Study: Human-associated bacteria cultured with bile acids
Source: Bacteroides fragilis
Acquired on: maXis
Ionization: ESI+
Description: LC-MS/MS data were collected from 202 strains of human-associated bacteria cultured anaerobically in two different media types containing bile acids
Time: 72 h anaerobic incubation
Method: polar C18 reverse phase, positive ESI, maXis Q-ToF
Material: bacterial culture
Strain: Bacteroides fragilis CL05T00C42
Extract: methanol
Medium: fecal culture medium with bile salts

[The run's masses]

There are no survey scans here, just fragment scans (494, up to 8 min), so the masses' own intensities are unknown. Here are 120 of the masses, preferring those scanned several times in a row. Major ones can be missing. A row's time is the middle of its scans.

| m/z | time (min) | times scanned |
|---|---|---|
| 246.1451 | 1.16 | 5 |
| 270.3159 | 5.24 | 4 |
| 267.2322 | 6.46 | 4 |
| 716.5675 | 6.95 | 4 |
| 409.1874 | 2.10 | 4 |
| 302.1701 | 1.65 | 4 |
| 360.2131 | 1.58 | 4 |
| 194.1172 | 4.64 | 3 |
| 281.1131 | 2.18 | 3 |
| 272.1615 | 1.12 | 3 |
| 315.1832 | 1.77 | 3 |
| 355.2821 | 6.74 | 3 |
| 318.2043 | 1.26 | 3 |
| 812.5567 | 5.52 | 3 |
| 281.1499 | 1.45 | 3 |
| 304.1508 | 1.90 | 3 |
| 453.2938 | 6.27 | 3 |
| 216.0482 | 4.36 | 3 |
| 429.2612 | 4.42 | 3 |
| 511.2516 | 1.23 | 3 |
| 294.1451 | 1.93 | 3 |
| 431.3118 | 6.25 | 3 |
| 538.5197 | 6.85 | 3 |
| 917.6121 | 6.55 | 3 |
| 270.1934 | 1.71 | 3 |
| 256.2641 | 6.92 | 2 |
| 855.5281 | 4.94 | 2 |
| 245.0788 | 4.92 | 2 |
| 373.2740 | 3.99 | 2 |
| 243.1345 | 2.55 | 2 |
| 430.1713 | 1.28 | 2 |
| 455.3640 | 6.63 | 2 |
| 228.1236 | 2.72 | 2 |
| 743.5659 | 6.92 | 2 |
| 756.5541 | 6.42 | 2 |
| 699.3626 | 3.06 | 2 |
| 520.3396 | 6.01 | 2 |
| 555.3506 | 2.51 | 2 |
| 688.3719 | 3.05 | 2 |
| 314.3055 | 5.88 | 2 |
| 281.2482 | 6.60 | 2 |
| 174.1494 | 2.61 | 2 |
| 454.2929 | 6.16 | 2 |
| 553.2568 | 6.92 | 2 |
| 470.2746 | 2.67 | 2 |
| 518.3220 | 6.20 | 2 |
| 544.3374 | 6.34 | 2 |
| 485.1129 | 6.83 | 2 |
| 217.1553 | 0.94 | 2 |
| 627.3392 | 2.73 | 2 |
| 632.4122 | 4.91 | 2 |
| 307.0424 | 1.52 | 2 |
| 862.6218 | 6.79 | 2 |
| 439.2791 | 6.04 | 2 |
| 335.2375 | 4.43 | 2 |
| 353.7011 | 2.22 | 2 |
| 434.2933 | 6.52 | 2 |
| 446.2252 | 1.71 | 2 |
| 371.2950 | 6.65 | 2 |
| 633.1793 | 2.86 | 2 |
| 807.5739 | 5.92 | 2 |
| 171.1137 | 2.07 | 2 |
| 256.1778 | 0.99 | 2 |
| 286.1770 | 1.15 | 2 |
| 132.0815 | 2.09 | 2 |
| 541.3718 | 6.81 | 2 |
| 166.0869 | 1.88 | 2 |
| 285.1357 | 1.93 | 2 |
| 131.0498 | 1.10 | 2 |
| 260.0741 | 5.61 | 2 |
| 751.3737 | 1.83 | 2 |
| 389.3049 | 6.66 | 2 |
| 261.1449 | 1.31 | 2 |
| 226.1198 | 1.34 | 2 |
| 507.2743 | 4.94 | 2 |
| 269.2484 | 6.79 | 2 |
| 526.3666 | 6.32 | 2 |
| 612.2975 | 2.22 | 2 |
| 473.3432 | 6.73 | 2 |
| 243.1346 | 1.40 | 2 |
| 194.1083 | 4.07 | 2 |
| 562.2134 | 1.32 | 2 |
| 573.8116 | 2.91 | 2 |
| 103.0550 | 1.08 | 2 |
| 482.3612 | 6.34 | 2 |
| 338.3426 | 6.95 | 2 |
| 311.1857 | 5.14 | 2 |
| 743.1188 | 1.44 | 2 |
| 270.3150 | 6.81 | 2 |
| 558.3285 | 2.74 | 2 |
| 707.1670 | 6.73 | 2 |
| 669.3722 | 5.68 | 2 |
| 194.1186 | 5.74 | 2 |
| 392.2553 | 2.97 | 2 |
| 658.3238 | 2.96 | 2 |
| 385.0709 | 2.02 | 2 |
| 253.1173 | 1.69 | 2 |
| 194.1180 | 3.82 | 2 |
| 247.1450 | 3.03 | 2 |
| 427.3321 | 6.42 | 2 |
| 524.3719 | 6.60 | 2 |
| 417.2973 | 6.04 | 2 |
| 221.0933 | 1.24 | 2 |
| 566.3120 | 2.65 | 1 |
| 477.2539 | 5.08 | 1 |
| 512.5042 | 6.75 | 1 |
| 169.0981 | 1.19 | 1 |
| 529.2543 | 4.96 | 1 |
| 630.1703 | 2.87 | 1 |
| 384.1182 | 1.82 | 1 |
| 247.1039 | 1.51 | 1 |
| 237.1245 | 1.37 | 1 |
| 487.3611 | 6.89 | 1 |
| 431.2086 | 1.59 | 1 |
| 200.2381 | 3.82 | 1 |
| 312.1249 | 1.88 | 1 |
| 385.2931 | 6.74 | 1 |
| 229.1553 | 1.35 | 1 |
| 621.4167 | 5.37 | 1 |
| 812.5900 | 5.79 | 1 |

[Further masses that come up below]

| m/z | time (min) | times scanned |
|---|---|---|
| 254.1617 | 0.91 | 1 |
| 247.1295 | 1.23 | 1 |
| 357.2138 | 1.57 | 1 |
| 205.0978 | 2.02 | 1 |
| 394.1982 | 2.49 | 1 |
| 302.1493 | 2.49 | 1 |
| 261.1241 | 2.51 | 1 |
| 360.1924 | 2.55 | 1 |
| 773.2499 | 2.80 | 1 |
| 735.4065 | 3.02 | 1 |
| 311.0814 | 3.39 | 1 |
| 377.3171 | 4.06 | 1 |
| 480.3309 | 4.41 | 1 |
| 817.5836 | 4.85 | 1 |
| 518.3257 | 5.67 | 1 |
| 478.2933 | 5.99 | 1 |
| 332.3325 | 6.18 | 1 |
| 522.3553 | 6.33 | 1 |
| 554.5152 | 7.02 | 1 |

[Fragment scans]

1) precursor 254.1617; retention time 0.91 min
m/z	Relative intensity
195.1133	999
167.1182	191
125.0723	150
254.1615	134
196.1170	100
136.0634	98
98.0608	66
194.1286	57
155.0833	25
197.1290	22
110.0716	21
Tentatively Verpacamide A, NC(N)=NCCCC1NC(=O)C2CCCN2C1=O or a related isomer (C11H19N5O2, [M+H]+). Confidence 0.58. Likely class: Carboxylic acids and derivatives.
Annotated peaks:
- 195.1133 C10H15N2O2+ (loss of CH5N3)
- 167.1182 C9H15N2O+ (loss of C2H5N3O)
- 136.0634 C5H6N5+
- 125.0723 C6H9N2O+
- 98.0608 C5H8NO+

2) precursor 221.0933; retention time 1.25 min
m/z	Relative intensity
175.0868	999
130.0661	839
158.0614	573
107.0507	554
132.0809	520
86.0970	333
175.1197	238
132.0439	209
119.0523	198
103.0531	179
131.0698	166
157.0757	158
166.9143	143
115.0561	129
[M+H]+ of C11H12N2O3; best candidate, uncertain: Oxindolylalanine, NC(CC1C(=O)Nc2ccccc21)C(=O)O. A better scan would help confirm this. Confidence 0.51.
Possible structures for C11H12N2O3 [M+H]+ (probability):
- Oxindolylalanine, NC(CC1C(=O)Nc2ccccc21)C(=O)O 0.51
- something else 0.49
Annotated peaks:
- 175.0868 C10H11N2O+ (loss of CH2O2)
- 158.0614 C10H8NO+ (loss of CH5NO2)
- 132.0809 C9H10N+ (loss of C2H3NO3)
- 130.0661 C9H8N+ (loss of C2H5NO3)
- 107.0507 C7H7O+

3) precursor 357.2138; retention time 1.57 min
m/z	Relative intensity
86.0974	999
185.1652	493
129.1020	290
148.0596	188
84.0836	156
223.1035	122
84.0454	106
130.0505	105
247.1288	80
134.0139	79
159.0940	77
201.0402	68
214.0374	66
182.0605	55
Tentatively Ile-Pro-Gln, CCC(C)C(N)C(=O)N1CCCC1C(=O)NC(CCC(N)=O)C(=O)O or a related isomer (C16H28N4O5, [M+H]+). A better scan would help confirm this. Confidence 0.52.
Possible structures for C16H28N4O5 [M+H]+ (probability):
- Ile-Pro-Gln, CCC(C)C(N)C(=O)N1CCCC1C(=O)NC(CCC(N)=O)C(=O)O 0.31
- Leu-Pro-Gln, CC(C)CC(N)C(=O)N1CCCC1C(=O)NC(CCC(N)=O)C(=O)O 0.16
- something else 0.53
Annotated peaks:
- 247.1288 C10H19N2O5+
- 185.1652 C10H21N2O+
- 182.0605 C12H8NO+
- 130.0505 C5H8NO3+
- 129.1020 C6H13N2O+
- 86.0974 C5H12N+
- 84.0454 C4H6NO+

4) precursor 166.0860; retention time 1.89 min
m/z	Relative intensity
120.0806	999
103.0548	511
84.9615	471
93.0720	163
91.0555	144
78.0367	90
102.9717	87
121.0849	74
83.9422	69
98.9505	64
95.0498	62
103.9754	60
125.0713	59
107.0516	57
[M+H]+ of C9H11NO2, probably Phenylalanine, NC(Cc1ccccc1)C(=O)O. A better scan would help confirm this. Confidence 0.81.
Possible structures for C9H11NO2 [M+H]+ (probability):
- Phenylalanine, NC(Cc1ccccc1)C(=O)O 0.81
- something else 0.19
Annotated peaks:
- 120.0806 C8H10N+ phenylalanine immonium
- 103.0548 C8H7+ (loss of CH5NO2)
- 95.0498 C6H7O+ (loss of C3H5NO)
- 91.0555 C7H7+ benzyl/tropylium

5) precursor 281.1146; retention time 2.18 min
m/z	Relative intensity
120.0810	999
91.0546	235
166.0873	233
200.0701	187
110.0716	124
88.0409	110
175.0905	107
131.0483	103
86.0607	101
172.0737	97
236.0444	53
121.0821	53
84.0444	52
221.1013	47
Formula C13H16N2O5, ion [M+H]+. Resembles Asp-Phe (NC(CC(=O)O)C(O)=NC(Cc1ccccc1)C(=O)O) but not peak for peak; possibly an isomer. Class: Carboxylic acids and derivatives.
Annotated peaks:
- 200.0701 C9H12O5+•
- 166.0873 C9H12NO2+
- 120.0810 C8H10N+
- 91.0546 C7H7+

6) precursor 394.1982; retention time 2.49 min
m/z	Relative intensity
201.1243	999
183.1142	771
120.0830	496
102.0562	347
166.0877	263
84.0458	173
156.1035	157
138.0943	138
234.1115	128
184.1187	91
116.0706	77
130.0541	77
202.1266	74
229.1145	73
Likely Glu-Val-Phe, CC(C)C(NC(=O)C(N)CCC(=O)O)C(=O)NC(Cc1ccccc1)C(=O)O or a close isomer (C19H27N3O6, [M+H]+). Confidence 0.79. Likely class: Polypeptides.
Annotated peaks:
- 201.1243 C9H17N2O3+
- 183.1142 C9H15N2O2+
- 166.0877 C9H12NO2+
- 156.1035 C8H14NO2+
- 116.0706 C5H10NO2+
- 102.0562 C4H8NO2+
- 84.0458 C4H6NO+

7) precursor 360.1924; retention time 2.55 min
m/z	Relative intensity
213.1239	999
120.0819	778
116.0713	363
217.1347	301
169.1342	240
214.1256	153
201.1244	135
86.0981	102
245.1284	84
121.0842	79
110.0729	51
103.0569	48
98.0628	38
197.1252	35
Likely Phe-Pro-Pro, NC(Cc1ccccc1)C(=O)N1CCCC1C(=O)N1CCCC1C(=O)O or a close isomer (C19H25N3O4, [M+H]+). Confidence 0.73. Likely class: Polypeptides.
Annotated peaks:
- 245.1284 C14H17N2O2+
- 217.1347 C13H17N2O+
- 213.1239 C10H17N2O3+
- 201.1244 C9H17N2O3+
- 169.1342 C9H17N2O+
- 120.0819 C8H10N+
- 116.0713 C5H10NO2+

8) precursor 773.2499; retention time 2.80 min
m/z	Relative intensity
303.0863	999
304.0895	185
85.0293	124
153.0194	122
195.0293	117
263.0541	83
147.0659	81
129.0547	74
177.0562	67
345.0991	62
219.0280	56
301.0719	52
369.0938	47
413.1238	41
Tentatively COc1ccc(C2CC(=O)c3c(O)cc(OC4OC(COC5OC(C)C(O)C(O)C5O)C(O)C(O)C4OC4OC(CO)C(O)C(O)C4O)cc3O2)cc1O or a related isomer (C34H44O20, [M+H]+). Confidence 0.53. Likely class: Flavonoids.
Annotated peaks:
- 413.1238 C22H21O8+
- 345.0991 C18H17O7+
- 303.0863 C16H15O6+
- 301.0719 C16H13O6+
- 195.0293 C9H7O5+
- 177.0562 C10H9O3+
- 153.0194 C7H5O4+
- 147.0659 C6H11O4+
- 129.0547 C6H9O3+
- 85.0293 C4H5O2+

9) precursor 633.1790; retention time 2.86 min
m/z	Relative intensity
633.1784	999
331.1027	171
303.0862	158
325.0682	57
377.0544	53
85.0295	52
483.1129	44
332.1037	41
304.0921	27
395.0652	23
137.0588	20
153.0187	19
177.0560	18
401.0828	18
Likely Hesperidin, COc1ccc(C2CC(=O)c3c(O)cc(OC4OC(COC5OC(C)C(O)C(O)C5O)C(O)C(O)C4O)cc3O2)cc1O or a close isomer (C28H34O15, [M+Na]+). Confidence 0.88. Likely class: Flavonoids.
Possible structures for C28H34O15 [M+Na]+ (probability):
- Hesperidin, COc1ccc(C2CC(=O)c3c(O)cc(OC4OC(COC5OC(C)C(O)C(O)C5O)C(O)C(O)C4O)cc3O2)cc1O 0.30
- Neohesperidin, COc1ccc(C2CC(=O)c3c(O)cc(OC4OC(CO)C(O)C(O)C4OC4OC(C)C(O)C(O)C4O)cc3O2)cc1O 0.10
- COc1cc(C2CC(=O)c3c(O)cc(OC4OC(CO)C(O)C(O)C4OC4OC(C)C(O)C(O)C4O)cc3O2)ccc1O 0.04
- something else 0.56
Annotated peaks:
- 633.1784 C28H34NaO15+ (precursor)
- 483.1129 C19H24NaO13+
- 395.0652 C17H15O11+
- 177.0560 C10H9O3+
- 153.0187 C7H5O4+
- 137.0588 C6H10NaO2+
- 85.0295 C4H5O2+

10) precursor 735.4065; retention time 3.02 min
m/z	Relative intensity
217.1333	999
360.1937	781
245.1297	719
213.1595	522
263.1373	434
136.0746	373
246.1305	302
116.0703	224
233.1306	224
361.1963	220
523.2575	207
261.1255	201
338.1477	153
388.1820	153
Tentatively CC(C)CC(N)C(=O)NC(C(=O)NC(Cc1ccc(O)cc1)C(=O)N1CCCC1C(=O)NC(Cc1ccccc1)C(=O)N1CCCC1C(=O)O)C(C)C or a related isomer (C39H54N6O8, [M+H]+). Confidence 0.52. Likely class: Polypeptides.
Possible structures for C39H54N6O8 [M+H]+ (probability):
- CC(C)CC(N)C(=O)NC(C(=O)NC(Cc1ccc(O)cc1)C(=O)N1CCCC1C(=O)NC(Cc1ccccc1)C(=O)N1CCCC1C(=O)O)C(C)C 0.38
- CCC(C)C(NC(=O)C(N)C(C)C)C(=O)NC(Cc1ccc(O)cc1)C(=O)N1CCCC1C(=O)NC(Cc1ccccc1)C(=O)N1CCCC1C(=O)O (in silico) 0.03
- something else 0.59
Annotated peaks:
- 523.2575 C28H35N4O6+
- 388.1820 C27H22N3+
- 360.1937 C19H26N3O4+
- 338.1477 C14H20N5O5+
- 263.1373 C9H19N4O5+
- 261.1255 C14H17N2O3+
- 245.1297 C14H17N2O2+
- 233.1306 C13H17N2O2+

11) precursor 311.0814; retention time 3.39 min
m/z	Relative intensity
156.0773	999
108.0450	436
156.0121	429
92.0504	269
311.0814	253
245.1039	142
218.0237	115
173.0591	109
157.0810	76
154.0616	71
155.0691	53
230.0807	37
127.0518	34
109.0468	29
[M+H]+ of C12H14N4O4S, probably Sulfadimethoxine, COc1cc(NS(=O)(=O)c2ccc(N)cc2)nc(OC)n1. Confidence 0.79. Likely class: Benzene and substituted derivatives.
Possible structures for C12H14N4O4S [M+H]+ (probability):
- Sulfadimethoxine, COc1cc(NS(=O)(=O)c2ccc(N)cc2)nc(OC)n1 0.79
- sulphamoprine, COc1cc(OC)nc(NS(=O)(=O)c2ccc(N)cc2)n1 0.09
- Sulfadoxine, COc1ncnc(NS(=O)(=O)c2ccc(N)cc2)c1OC 0.05
- something else 0.07
Annotated peaks:
- 311.0814 C12H15N4O4S+ (precursor)
- 245.1039 C12H13N4O2+ (loss of H2O2S)
- 218.0237 C6H8N3O4S+ (loss of C6H7N)
- 173.0591 C9H7N3O+•
- 156.0773 C6H10N3O2+
- 156.0121 C6H6NO2S+
- 154.0616 C6H8N3O2+
- 108.0450 C6H6NO+
- 92.0504 C6H6N+

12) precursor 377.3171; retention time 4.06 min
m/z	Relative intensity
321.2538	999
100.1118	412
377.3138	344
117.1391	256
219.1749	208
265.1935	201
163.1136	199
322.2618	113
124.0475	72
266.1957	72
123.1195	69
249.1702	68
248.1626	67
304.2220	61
[M+H]+ of C23H40N2O2, probably CC(C)(C)c1cc(CCC(=O)NCCCCCCN)cc(C(C)(C)C)c1O. Confidence 0.75. Likely class: Benzene and substituted derivatives.
Possible structures for C23H40N2O2 [M+H]+ (probability):
- CC(C)(C)c1cc(CCC(=O)NCCCCCCN)cc(C(C)(C)C)c1O 0.75
- something else 0.25
Annotated peaks:
- 377.3138 C23H41N2O2+ (precursor)
- 322.2618 C19H34N2O2+•
- 321.2538 C19H33N2O2+ (loss of C4H8)
- 265.1935 C15H25N2O2+
- 219.1749 C15H23O+
- 163.1136 C11H15O+
- 117.1391 C6H17N2+
- 100.1118 C6H14N+

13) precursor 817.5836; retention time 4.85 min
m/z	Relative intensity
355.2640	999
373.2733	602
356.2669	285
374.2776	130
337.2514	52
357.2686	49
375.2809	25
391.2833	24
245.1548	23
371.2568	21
Neutral formula C24H40O5 ([2M+H]+); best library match cholic acid, SMILES CC(CCC(=O)O)C1CCC2C3C(O)CC4CC(O)CCC4(C)C3CC(O)C12C. The spectrum does not separate it from Muricholic acid (CC(CCC(=O)O)C1CCC2C3C(O)C(O)C4CC(O)CCC4(C)C3CCC12C).
Annotated peaks:
- 355.2640 C24H35O2+
- 245.1548 C16H21O2+

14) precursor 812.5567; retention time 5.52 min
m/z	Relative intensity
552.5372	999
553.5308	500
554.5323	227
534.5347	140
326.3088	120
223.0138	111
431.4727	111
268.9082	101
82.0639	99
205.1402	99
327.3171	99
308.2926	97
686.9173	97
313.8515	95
Likely the lipid SHexCer 35:0;O3 (C41H81NO12S, [M+H]+). Confidence 0.74.
Annotated peaks:
- 552.5372 C35H70NO3+
- 326.3088 C20H40NO2+

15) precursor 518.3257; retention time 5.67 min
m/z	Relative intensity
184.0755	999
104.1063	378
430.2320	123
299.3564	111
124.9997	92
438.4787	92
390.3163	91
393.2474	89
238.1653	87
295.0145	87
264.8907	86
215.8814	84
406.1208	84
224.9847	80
Lipid: LPC 18:3 (C26H48NO7P, [M+H]+).
Annotated peaks:
- 390.3163 C21H45NO3P+
- 124.9997 C2H6O4P+

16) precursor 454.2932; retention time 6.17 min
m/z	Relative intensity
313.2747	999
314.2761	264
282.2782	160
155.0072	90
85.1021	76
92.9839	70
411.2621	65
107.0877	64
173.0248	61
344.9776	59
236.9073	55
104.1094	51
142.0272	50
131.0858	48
Fragments are those of a lysophosphatidylethanolamine. Mass fits LPE 16:0, C21H44NO7P, as [M+H]+.
Annotated peaks:
- 313.2747 C19H37O3+
- 142.0272 C2H9NO4P+
- 131.0858 C10H11+
- 85.1021 C6H13+

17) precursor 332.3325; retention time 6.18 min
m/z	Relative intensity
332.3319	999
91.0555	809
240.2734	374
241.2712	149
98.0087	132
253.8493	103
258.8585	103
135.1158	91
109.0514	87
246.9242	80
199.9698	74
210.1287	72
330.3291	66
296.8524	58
Tentatively Benzyl-dimethyl-tetradecylammonium, CCCCCCCCCCCCCC[N+](C)(C)Cc1ccccc1 or a related isomer (C23H42N, [M]+).

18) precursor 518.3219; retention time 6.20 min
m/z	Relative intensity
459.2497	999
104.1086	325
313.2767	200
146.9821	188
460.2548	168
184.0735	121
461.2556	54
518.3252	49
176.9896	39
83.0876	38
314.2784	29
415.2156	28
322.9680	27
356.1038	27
[M+Na]+ of LPC 16:0, C24H50NO7P. Confidence 0.93.
Annotated peaks:
- 518.3252 C24H50NNaO7P+ (precursor)
- 459.2497 C21H41NaO7P+ (loss of C3H9N)
- 313.2767 C19H37O3+
- 146.9821 C2H5NaO4P+

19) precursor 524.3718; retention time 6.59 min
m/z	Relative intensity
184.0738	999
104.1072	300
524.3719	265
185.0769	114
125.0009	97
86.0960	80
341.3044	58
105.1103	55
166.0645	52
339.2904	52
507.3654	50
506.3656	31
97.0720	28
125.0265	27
Level 3: LPC 18:0 | C26H54NO7P | [M+H]+.
Annotated peaks:
- 524.3719 C26H55NO7P+ (precursor)
- 339.2904 C21H39O3+
- 184.0738 C5H15NO4P+
- 166.0645 C5H13NO3P+
- 125.0009 C2H6O4P+
- 104.1072 C5H14NO+
- 86.0960 C5H12N+

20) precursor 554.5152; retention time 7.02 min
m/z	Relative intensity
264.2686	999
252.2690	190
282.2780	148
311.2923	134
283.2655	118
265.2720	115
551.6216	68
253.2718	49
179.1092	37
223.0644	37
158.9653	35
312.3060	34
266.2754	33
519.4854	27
Likely the lipid Cer 34:1;O3 (C34H67NO4, [M+H]+). Confidence 0.74.
Annotated peaks:
- 283.2655 C18H35O2+
- 264.2686 C18H34N+
- 252.2690 C17H34N+

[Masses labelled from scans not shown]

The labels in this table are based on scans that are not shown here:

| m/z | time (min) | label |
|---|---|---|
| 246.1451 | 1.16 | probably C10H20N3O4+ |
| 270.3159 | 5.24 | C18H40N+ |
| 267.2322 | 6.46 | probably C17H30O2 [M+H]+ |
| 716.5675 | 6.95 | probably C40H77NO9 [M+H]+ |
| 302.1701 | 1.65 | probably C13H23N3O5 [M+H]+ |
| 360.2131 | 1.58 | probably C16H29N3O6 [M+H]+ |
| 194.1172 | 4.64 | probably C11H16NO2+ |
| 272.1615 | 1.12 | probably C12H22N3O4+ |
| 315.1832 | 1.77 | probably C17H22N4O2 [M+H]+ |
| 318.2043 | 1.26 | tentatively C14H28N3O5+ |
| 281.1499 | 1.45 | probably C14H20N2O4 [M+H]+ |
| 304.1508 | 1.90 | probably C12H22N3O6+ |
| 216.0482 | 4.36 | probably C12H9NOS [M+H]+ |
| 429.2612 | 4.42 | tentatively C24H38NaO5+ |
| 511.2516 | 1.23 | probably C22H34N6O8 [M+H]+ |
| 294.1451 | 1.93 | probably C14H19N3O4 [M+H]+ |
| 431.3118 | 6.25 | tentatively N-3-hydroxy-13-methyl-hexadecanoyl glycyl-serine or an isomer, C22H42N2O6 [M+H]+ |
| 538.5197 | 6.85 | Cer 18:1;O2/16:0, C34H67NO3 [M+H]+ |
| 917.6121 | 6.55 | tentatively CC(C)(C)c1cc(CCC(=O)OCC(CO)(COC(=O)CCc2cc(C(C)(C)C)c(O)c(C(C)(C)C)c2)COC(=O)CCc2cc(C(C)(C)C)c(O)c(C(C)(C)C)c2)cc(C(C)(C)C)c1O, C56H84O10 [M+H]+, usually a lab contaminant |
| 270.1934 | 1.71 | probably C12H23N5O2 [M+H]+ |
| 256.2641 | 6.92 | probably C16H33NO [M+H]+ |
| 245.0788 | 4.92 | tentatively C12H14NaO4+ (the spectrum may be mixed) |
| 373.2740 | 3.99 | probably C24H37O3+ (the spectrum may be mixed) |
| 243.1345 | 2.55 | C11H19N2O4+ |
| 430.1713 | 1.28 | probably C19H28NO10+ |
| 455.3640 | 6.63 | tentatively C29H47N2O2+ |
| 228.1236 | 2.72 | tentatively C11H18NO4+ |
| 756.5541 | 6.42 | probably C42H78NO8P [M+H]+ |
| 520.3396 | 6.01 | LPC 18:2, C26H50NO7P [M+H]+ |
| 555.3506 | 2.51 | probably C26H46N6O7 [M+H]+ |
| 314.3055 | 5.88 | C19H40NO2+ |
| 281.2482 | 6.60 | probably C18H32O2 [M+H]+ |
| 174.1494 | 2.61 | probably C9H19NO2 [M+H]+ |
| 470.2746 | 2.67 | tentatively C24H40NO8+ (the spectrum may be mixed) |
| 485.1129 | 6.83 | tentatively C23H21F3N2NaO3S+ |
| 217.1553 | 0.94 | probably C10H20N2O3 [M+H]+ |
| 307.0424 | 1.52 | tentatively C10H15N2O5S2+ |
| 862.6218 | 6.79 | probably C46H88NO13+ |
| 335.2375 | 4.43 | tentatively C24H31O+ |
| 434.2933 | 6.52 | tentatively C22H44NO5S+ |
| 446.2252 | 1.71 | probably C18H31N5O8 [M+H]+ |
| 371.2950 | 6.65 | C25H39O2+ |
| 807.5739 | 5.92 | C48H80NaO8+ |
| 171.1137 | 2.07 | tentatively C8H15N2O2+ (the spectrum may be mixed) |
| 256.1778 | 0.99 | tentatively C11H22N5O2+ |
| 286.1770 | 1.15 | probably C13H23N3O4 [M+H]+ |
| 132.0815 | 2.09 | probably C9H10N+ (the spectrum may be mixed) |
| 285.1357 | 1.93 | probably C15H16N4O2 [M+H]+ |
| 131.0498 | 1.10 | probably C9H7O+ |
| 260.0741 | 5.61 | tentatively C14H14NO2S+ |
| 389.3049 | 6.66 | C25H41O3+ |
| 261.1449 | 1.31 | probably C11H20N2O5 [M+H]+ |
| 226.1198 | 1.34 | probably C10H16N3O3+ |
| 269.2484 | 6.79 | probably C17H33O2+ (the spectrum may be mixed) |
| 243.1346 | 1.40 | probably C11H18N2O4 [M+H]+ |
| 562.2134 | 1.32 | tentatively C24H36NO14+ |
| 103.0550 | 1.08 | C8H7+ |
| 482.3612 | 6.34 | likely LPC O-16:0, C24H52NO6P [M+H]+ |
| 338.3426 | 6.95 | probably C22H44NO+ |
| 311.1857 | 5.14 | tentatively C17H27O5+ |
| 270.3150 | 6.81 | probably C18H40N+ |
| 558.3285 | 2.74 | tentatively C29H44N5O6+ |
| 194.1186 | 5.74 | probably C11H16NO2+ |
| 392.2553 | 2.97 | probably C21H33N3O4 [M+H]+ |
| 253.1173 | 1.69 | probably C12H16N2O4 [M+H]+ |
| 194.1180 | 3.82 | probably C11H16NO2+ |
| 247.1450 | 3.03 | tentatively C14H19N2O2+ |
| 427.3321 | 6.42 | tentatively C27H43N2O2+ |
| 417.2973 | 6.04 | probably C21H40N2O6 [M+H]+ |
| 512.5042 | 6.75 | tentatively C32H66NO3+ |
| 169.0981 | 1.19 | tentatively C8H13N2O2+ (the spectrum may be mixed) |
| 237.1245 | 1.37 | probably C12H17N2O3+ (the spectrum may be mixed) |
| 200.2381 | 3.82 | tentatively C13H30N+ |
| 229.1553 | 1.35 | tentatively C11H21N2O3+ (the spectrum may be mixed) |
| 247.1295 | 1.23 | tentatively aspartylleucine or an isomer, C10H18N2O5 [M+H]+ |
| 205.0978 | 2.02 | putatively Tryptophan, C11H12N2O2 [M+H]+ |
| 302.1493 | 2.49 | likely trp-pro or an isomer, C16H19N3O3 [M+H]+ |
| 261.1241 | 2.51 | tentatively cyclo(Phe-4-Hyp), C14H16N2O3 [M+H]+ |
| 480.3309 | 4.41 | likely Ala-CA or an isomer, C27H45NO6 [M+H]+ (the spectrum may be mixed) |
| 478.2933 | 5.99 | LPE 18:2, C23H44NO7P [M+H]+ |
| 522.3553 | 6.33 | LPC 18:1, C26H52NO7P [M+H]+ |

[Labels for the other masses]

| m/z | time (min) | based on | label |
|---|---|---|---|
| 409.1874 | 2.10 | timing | probably [2M+H]+ of the molecule that gives 205.0978 (putatively Tryptophan) |
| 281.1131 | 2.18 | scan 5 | tentatively Asp-Phe or an isomer, C13H16N2O5 [M+H]+ |
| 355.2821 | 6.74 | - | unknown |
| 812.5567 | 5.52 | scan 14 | likely SHexCer 35:0;O3, C41H81NO12S [M+H]+ |
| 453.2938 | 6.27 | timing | probably [M+Na]+ of the molecule that gives 431.3118 (C22H42N2O6) |
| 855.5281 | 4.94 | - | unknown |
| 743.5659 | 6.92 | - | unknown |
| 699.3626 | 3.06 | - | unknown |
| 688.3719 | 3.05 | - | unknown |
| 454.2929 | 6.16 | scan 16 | LPE 16:0, C21H44NO7P [M+H]+ |
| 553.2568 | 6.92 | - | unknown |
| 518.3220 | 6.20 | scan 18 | LPC 16:0, C24H50NO7P [M+Na]+ |
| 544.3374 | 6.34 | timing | probably [M+Na]+ of the molecule that gives 522.3553 (LPC 18:1) |
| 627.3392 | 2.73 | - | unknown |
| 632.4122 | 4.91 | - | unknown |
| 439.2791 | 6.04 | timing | probably [M+Na]+ of the molecule that gives 417.2973 (C21H40N2O6) |
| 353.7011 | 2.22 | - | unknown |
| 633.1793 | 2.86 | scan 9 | likely Hesperidin or an isomer, C28H34O15 [M+Na]+ |
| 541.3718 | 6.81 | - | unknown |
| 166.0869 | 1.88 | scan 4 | likely Phenylalanine, C9H11NO2 [M+H]+ |
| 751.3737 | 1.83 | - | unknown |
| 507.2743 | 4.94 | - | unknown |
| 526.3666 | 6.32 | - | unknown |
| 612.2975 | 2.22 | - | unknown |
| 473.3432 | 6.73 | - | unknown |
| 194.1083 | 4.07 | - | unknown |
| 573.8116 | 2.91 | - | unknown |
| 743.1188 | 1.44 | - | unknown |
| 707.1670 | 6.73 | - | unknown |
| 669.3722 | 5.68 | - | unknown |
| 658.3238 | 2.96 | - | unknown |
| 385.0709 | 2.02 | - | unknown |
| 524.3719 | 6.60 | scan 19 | LPC 18:0, C26H54NO7P [M+H]+ |
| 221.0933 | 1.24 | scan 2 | tentatively Oxindolylalanine, C11H12N2O3 [M+H]+ |
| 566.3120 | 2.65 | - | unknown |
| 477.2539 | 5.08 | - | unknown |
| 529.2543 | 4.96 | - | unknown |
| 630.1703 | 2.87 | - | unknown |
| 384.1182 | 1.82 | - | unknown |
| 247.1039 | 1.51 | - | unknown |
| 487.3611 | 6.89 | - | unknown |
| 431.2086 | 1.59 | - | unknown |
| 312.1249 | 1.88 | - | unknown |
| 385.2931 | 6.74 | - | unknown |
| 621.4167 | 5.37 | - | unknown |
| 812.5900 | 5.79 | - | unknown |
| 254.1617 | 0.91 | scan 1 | tentatively Verpacamide A or an isomer, C11H19N5O2 [M+H]+ |
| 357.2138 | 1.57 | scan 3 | tentatively Ile-Pro-Gln or an isomer, C16H28N4O5 [M+H]+ |
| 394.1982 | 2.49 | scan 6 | likely Glu-Val-Phe or an isomer, C19H27N3O6 [M+H]+ |
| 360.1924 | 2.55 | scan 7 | likely Phe-Pro-Pro or an isomer, C19H25N3O4 [M+H]+ |
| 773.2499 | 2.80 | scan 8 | tentatively COc1ccc(C2CC(=O)c3c(O)cc(OC4OC(COC5OC(C)C(O)C(O)C5O)C(O)C(O)C4OC4OC(CO)C(O)C(O)C4O)cc3O2)cc1O or an isomer, C34H44O20 [M+H]+ |
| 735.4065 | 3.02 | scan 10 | tentatively CC(C)CC(N)C(=O)NC(C(=O)NC(Cc1ccc(O)cc1)C(=O)N1CCCC1C(=O)NC(Cc1ccccc1)C(=O)N1CCCC1C(=O)O)C(C)C or an isomer, C39H54N6O8 [M+H]+ |
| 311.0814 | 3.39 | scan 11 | likely Sulfadimethoxine, C12H14N4O4S [M+H]+, often an added standard |
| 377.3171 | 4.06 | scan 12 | likely CC(C)(C)c1cc(CCC(=O)NCCCCCCN)cc(C(C)(C)C)c1O, C23H40N2O2 [M+H]+, usually a lab contaminant |
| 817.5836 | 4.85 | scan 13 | putatively cholic acid or an isomer, C24H40O5 [2M+H]+ |
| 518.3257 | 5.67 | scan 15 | LPC 18:3, C26H48NO7P [M+H]+ |
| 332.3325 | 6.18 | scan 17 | tentatively Benzyl-dimethyl-tetradecylammonium or an isomer, C23H42N [M]+, usually a lab contaminant |
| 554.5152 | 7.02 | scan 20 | likely Cer 34:1;O3, C34H67NO4 [M+H]+ |

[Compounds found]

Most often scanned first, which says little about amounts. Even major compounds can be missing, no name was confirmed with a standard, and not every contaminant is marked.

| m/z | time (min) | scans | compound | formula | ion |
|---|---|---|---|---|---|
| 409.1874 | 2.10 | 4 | putatively Tryptophan | C11H12N2O2 | probably [2M+H]+ |
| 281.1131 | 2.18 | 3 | tentatively Asp-Phe or an isomer | C13H16N2O5 | [M+H]+ |
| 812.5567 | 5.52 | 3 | likely SHexCer 35:0;O3 | C41H81NO12S | [M+H]+ |
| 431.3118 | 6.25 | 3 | tentatively N-3-hydroxy-13-methyl-hexadecanoyl glycyl-serine or an isomer | C22H42N2O6 | [M+H]+ |
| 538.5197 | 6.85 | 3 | Cer 18:1;O2/16:0 | C34H67NO3 | [M+H]+ |
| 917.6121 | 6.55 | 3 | tentatively CC(C)(C)c1cc(CCC(=O)OCC(CO)(COC(=O)CCc2cc(C(C)(C)C)c(O)c(C(C)(C)C)c2)COC(=O)CCc2cc(C(C)(C)C)c(O)c(C(C)(C)C)c2)cc(C(C)(C)C)c1O, usually a lab contaminant | C56H84O10 | [M+H]+ |
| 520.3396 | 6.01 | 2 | LPC 18:2 | C26H50NO7P | [M+H]+ |
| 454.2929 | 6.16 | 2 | LPE 16:0 | C21H44NO7P | [M+H]+ |
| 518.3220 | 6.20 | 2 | LPC 16:0 | C24H50NO7P | [M+Na]+ |
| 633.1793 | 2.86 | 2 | likely Hesperidin or an isomer | C28H34O15 | [M+Na]+ |
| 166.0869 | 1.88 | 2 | likely Phenylalanine | C9H11NO2 | [M+H]+ |
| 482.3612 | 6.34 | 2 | likely LPC O-16:0 | C24H52NO6P | [M+H]+ |
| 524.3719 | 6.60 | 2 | LPC 18:0 | C26H54NO7P | [M+H]+ |
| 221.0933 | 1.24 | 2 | tentatively Oxindolylalanine | C11H12N2O3 | [M+H]+ |
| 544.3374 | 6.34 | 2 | LPC 18:1 | C26H52NO7P | probably [M+Na]+ |
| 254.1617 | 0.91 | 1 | tentatively Verpacamide A or an isomer | C11H19N5O2 | [M+H]+ |
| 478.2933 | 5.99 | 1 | LPE 18:2 | C23H44NO7P | [M+H]+ |
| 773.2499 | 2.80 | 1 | tentatively COc1ccc(C2CC(=O)c3c(O)cc(OC4OC(COC5OC(C)C(O)C(O)C5O)C(O)C(O)C4OC4OC(CO)C(O)C(O)C4O)cc3O2)cc1O or an isomer | C34H44O20 | [M+H]+ |
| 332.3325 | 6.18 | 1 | tentatively Benzyl-dimethyl-tetradecylammonium or an isomer, usually a lab contaminant | C23H42N | [M]+ |
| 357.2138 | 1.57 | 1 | tentatively Ile-Pro-Gln or an isomer | C16H28N4O5 | [M+H]+ |
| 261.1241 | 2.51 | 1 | tentatively cyclo(Phe-4-Hyp) | C14H16N2O3 | [M+H]+ |
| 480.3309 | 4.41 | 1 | likely Ala-CA or an isomer (the spectrum may be mixed) | C27H45NO6 | [M+H]+ |
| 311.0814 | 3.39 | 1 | likely Sulfadimethoxine, often an added standard | C12H14N4O4S | [M+H]+ |
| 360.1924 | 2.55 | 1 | likely Phe-Pro-Pro or an isomer | C19H25N3O4 | [M+H]+ |
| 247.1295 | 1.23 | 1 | tentatively aspartylleucine or an isomer | C10H18N2O5 | [M+H]+ |
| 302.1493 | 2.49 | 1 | likely trp-pro or an isomer | C16H19N3O3 | [M+H]+ |
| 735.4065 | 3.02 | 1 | tentatively CC(C)CC(N)C(=O)NC(C(=O)NC(Cc1ccc(O)cc1)C(=O)N1CCCC1C(=O)NC(Cc1ccccc1)C(=O)N1CCCC1C(=O)O)C(C)C or an isomer | C39H54N6O8 | [M+H]+ |
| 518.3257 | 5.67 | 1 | LPC 18:3 | C26H48NO7P | [M+H]+ |
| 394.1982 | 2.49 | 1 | likely Glu-Val-Phe or an isomer | C19H27N3O6 | [M+H]+ |
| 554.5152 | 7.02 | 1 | likely Cer 34:1;O3 | C34H67NO4 | [M+H]+ |
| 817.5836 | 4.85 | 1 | putatively cholic acid or an isomer | C24H40O5 | [2M+H]+ |
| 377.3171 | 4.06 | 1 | likely CC(C)(C)c1cc(CCC(=O)NCCCCCCN)cc(C(C)(C)C)c1O, usually a lab contaminant | C23H40N2O2 | [M+H]+ |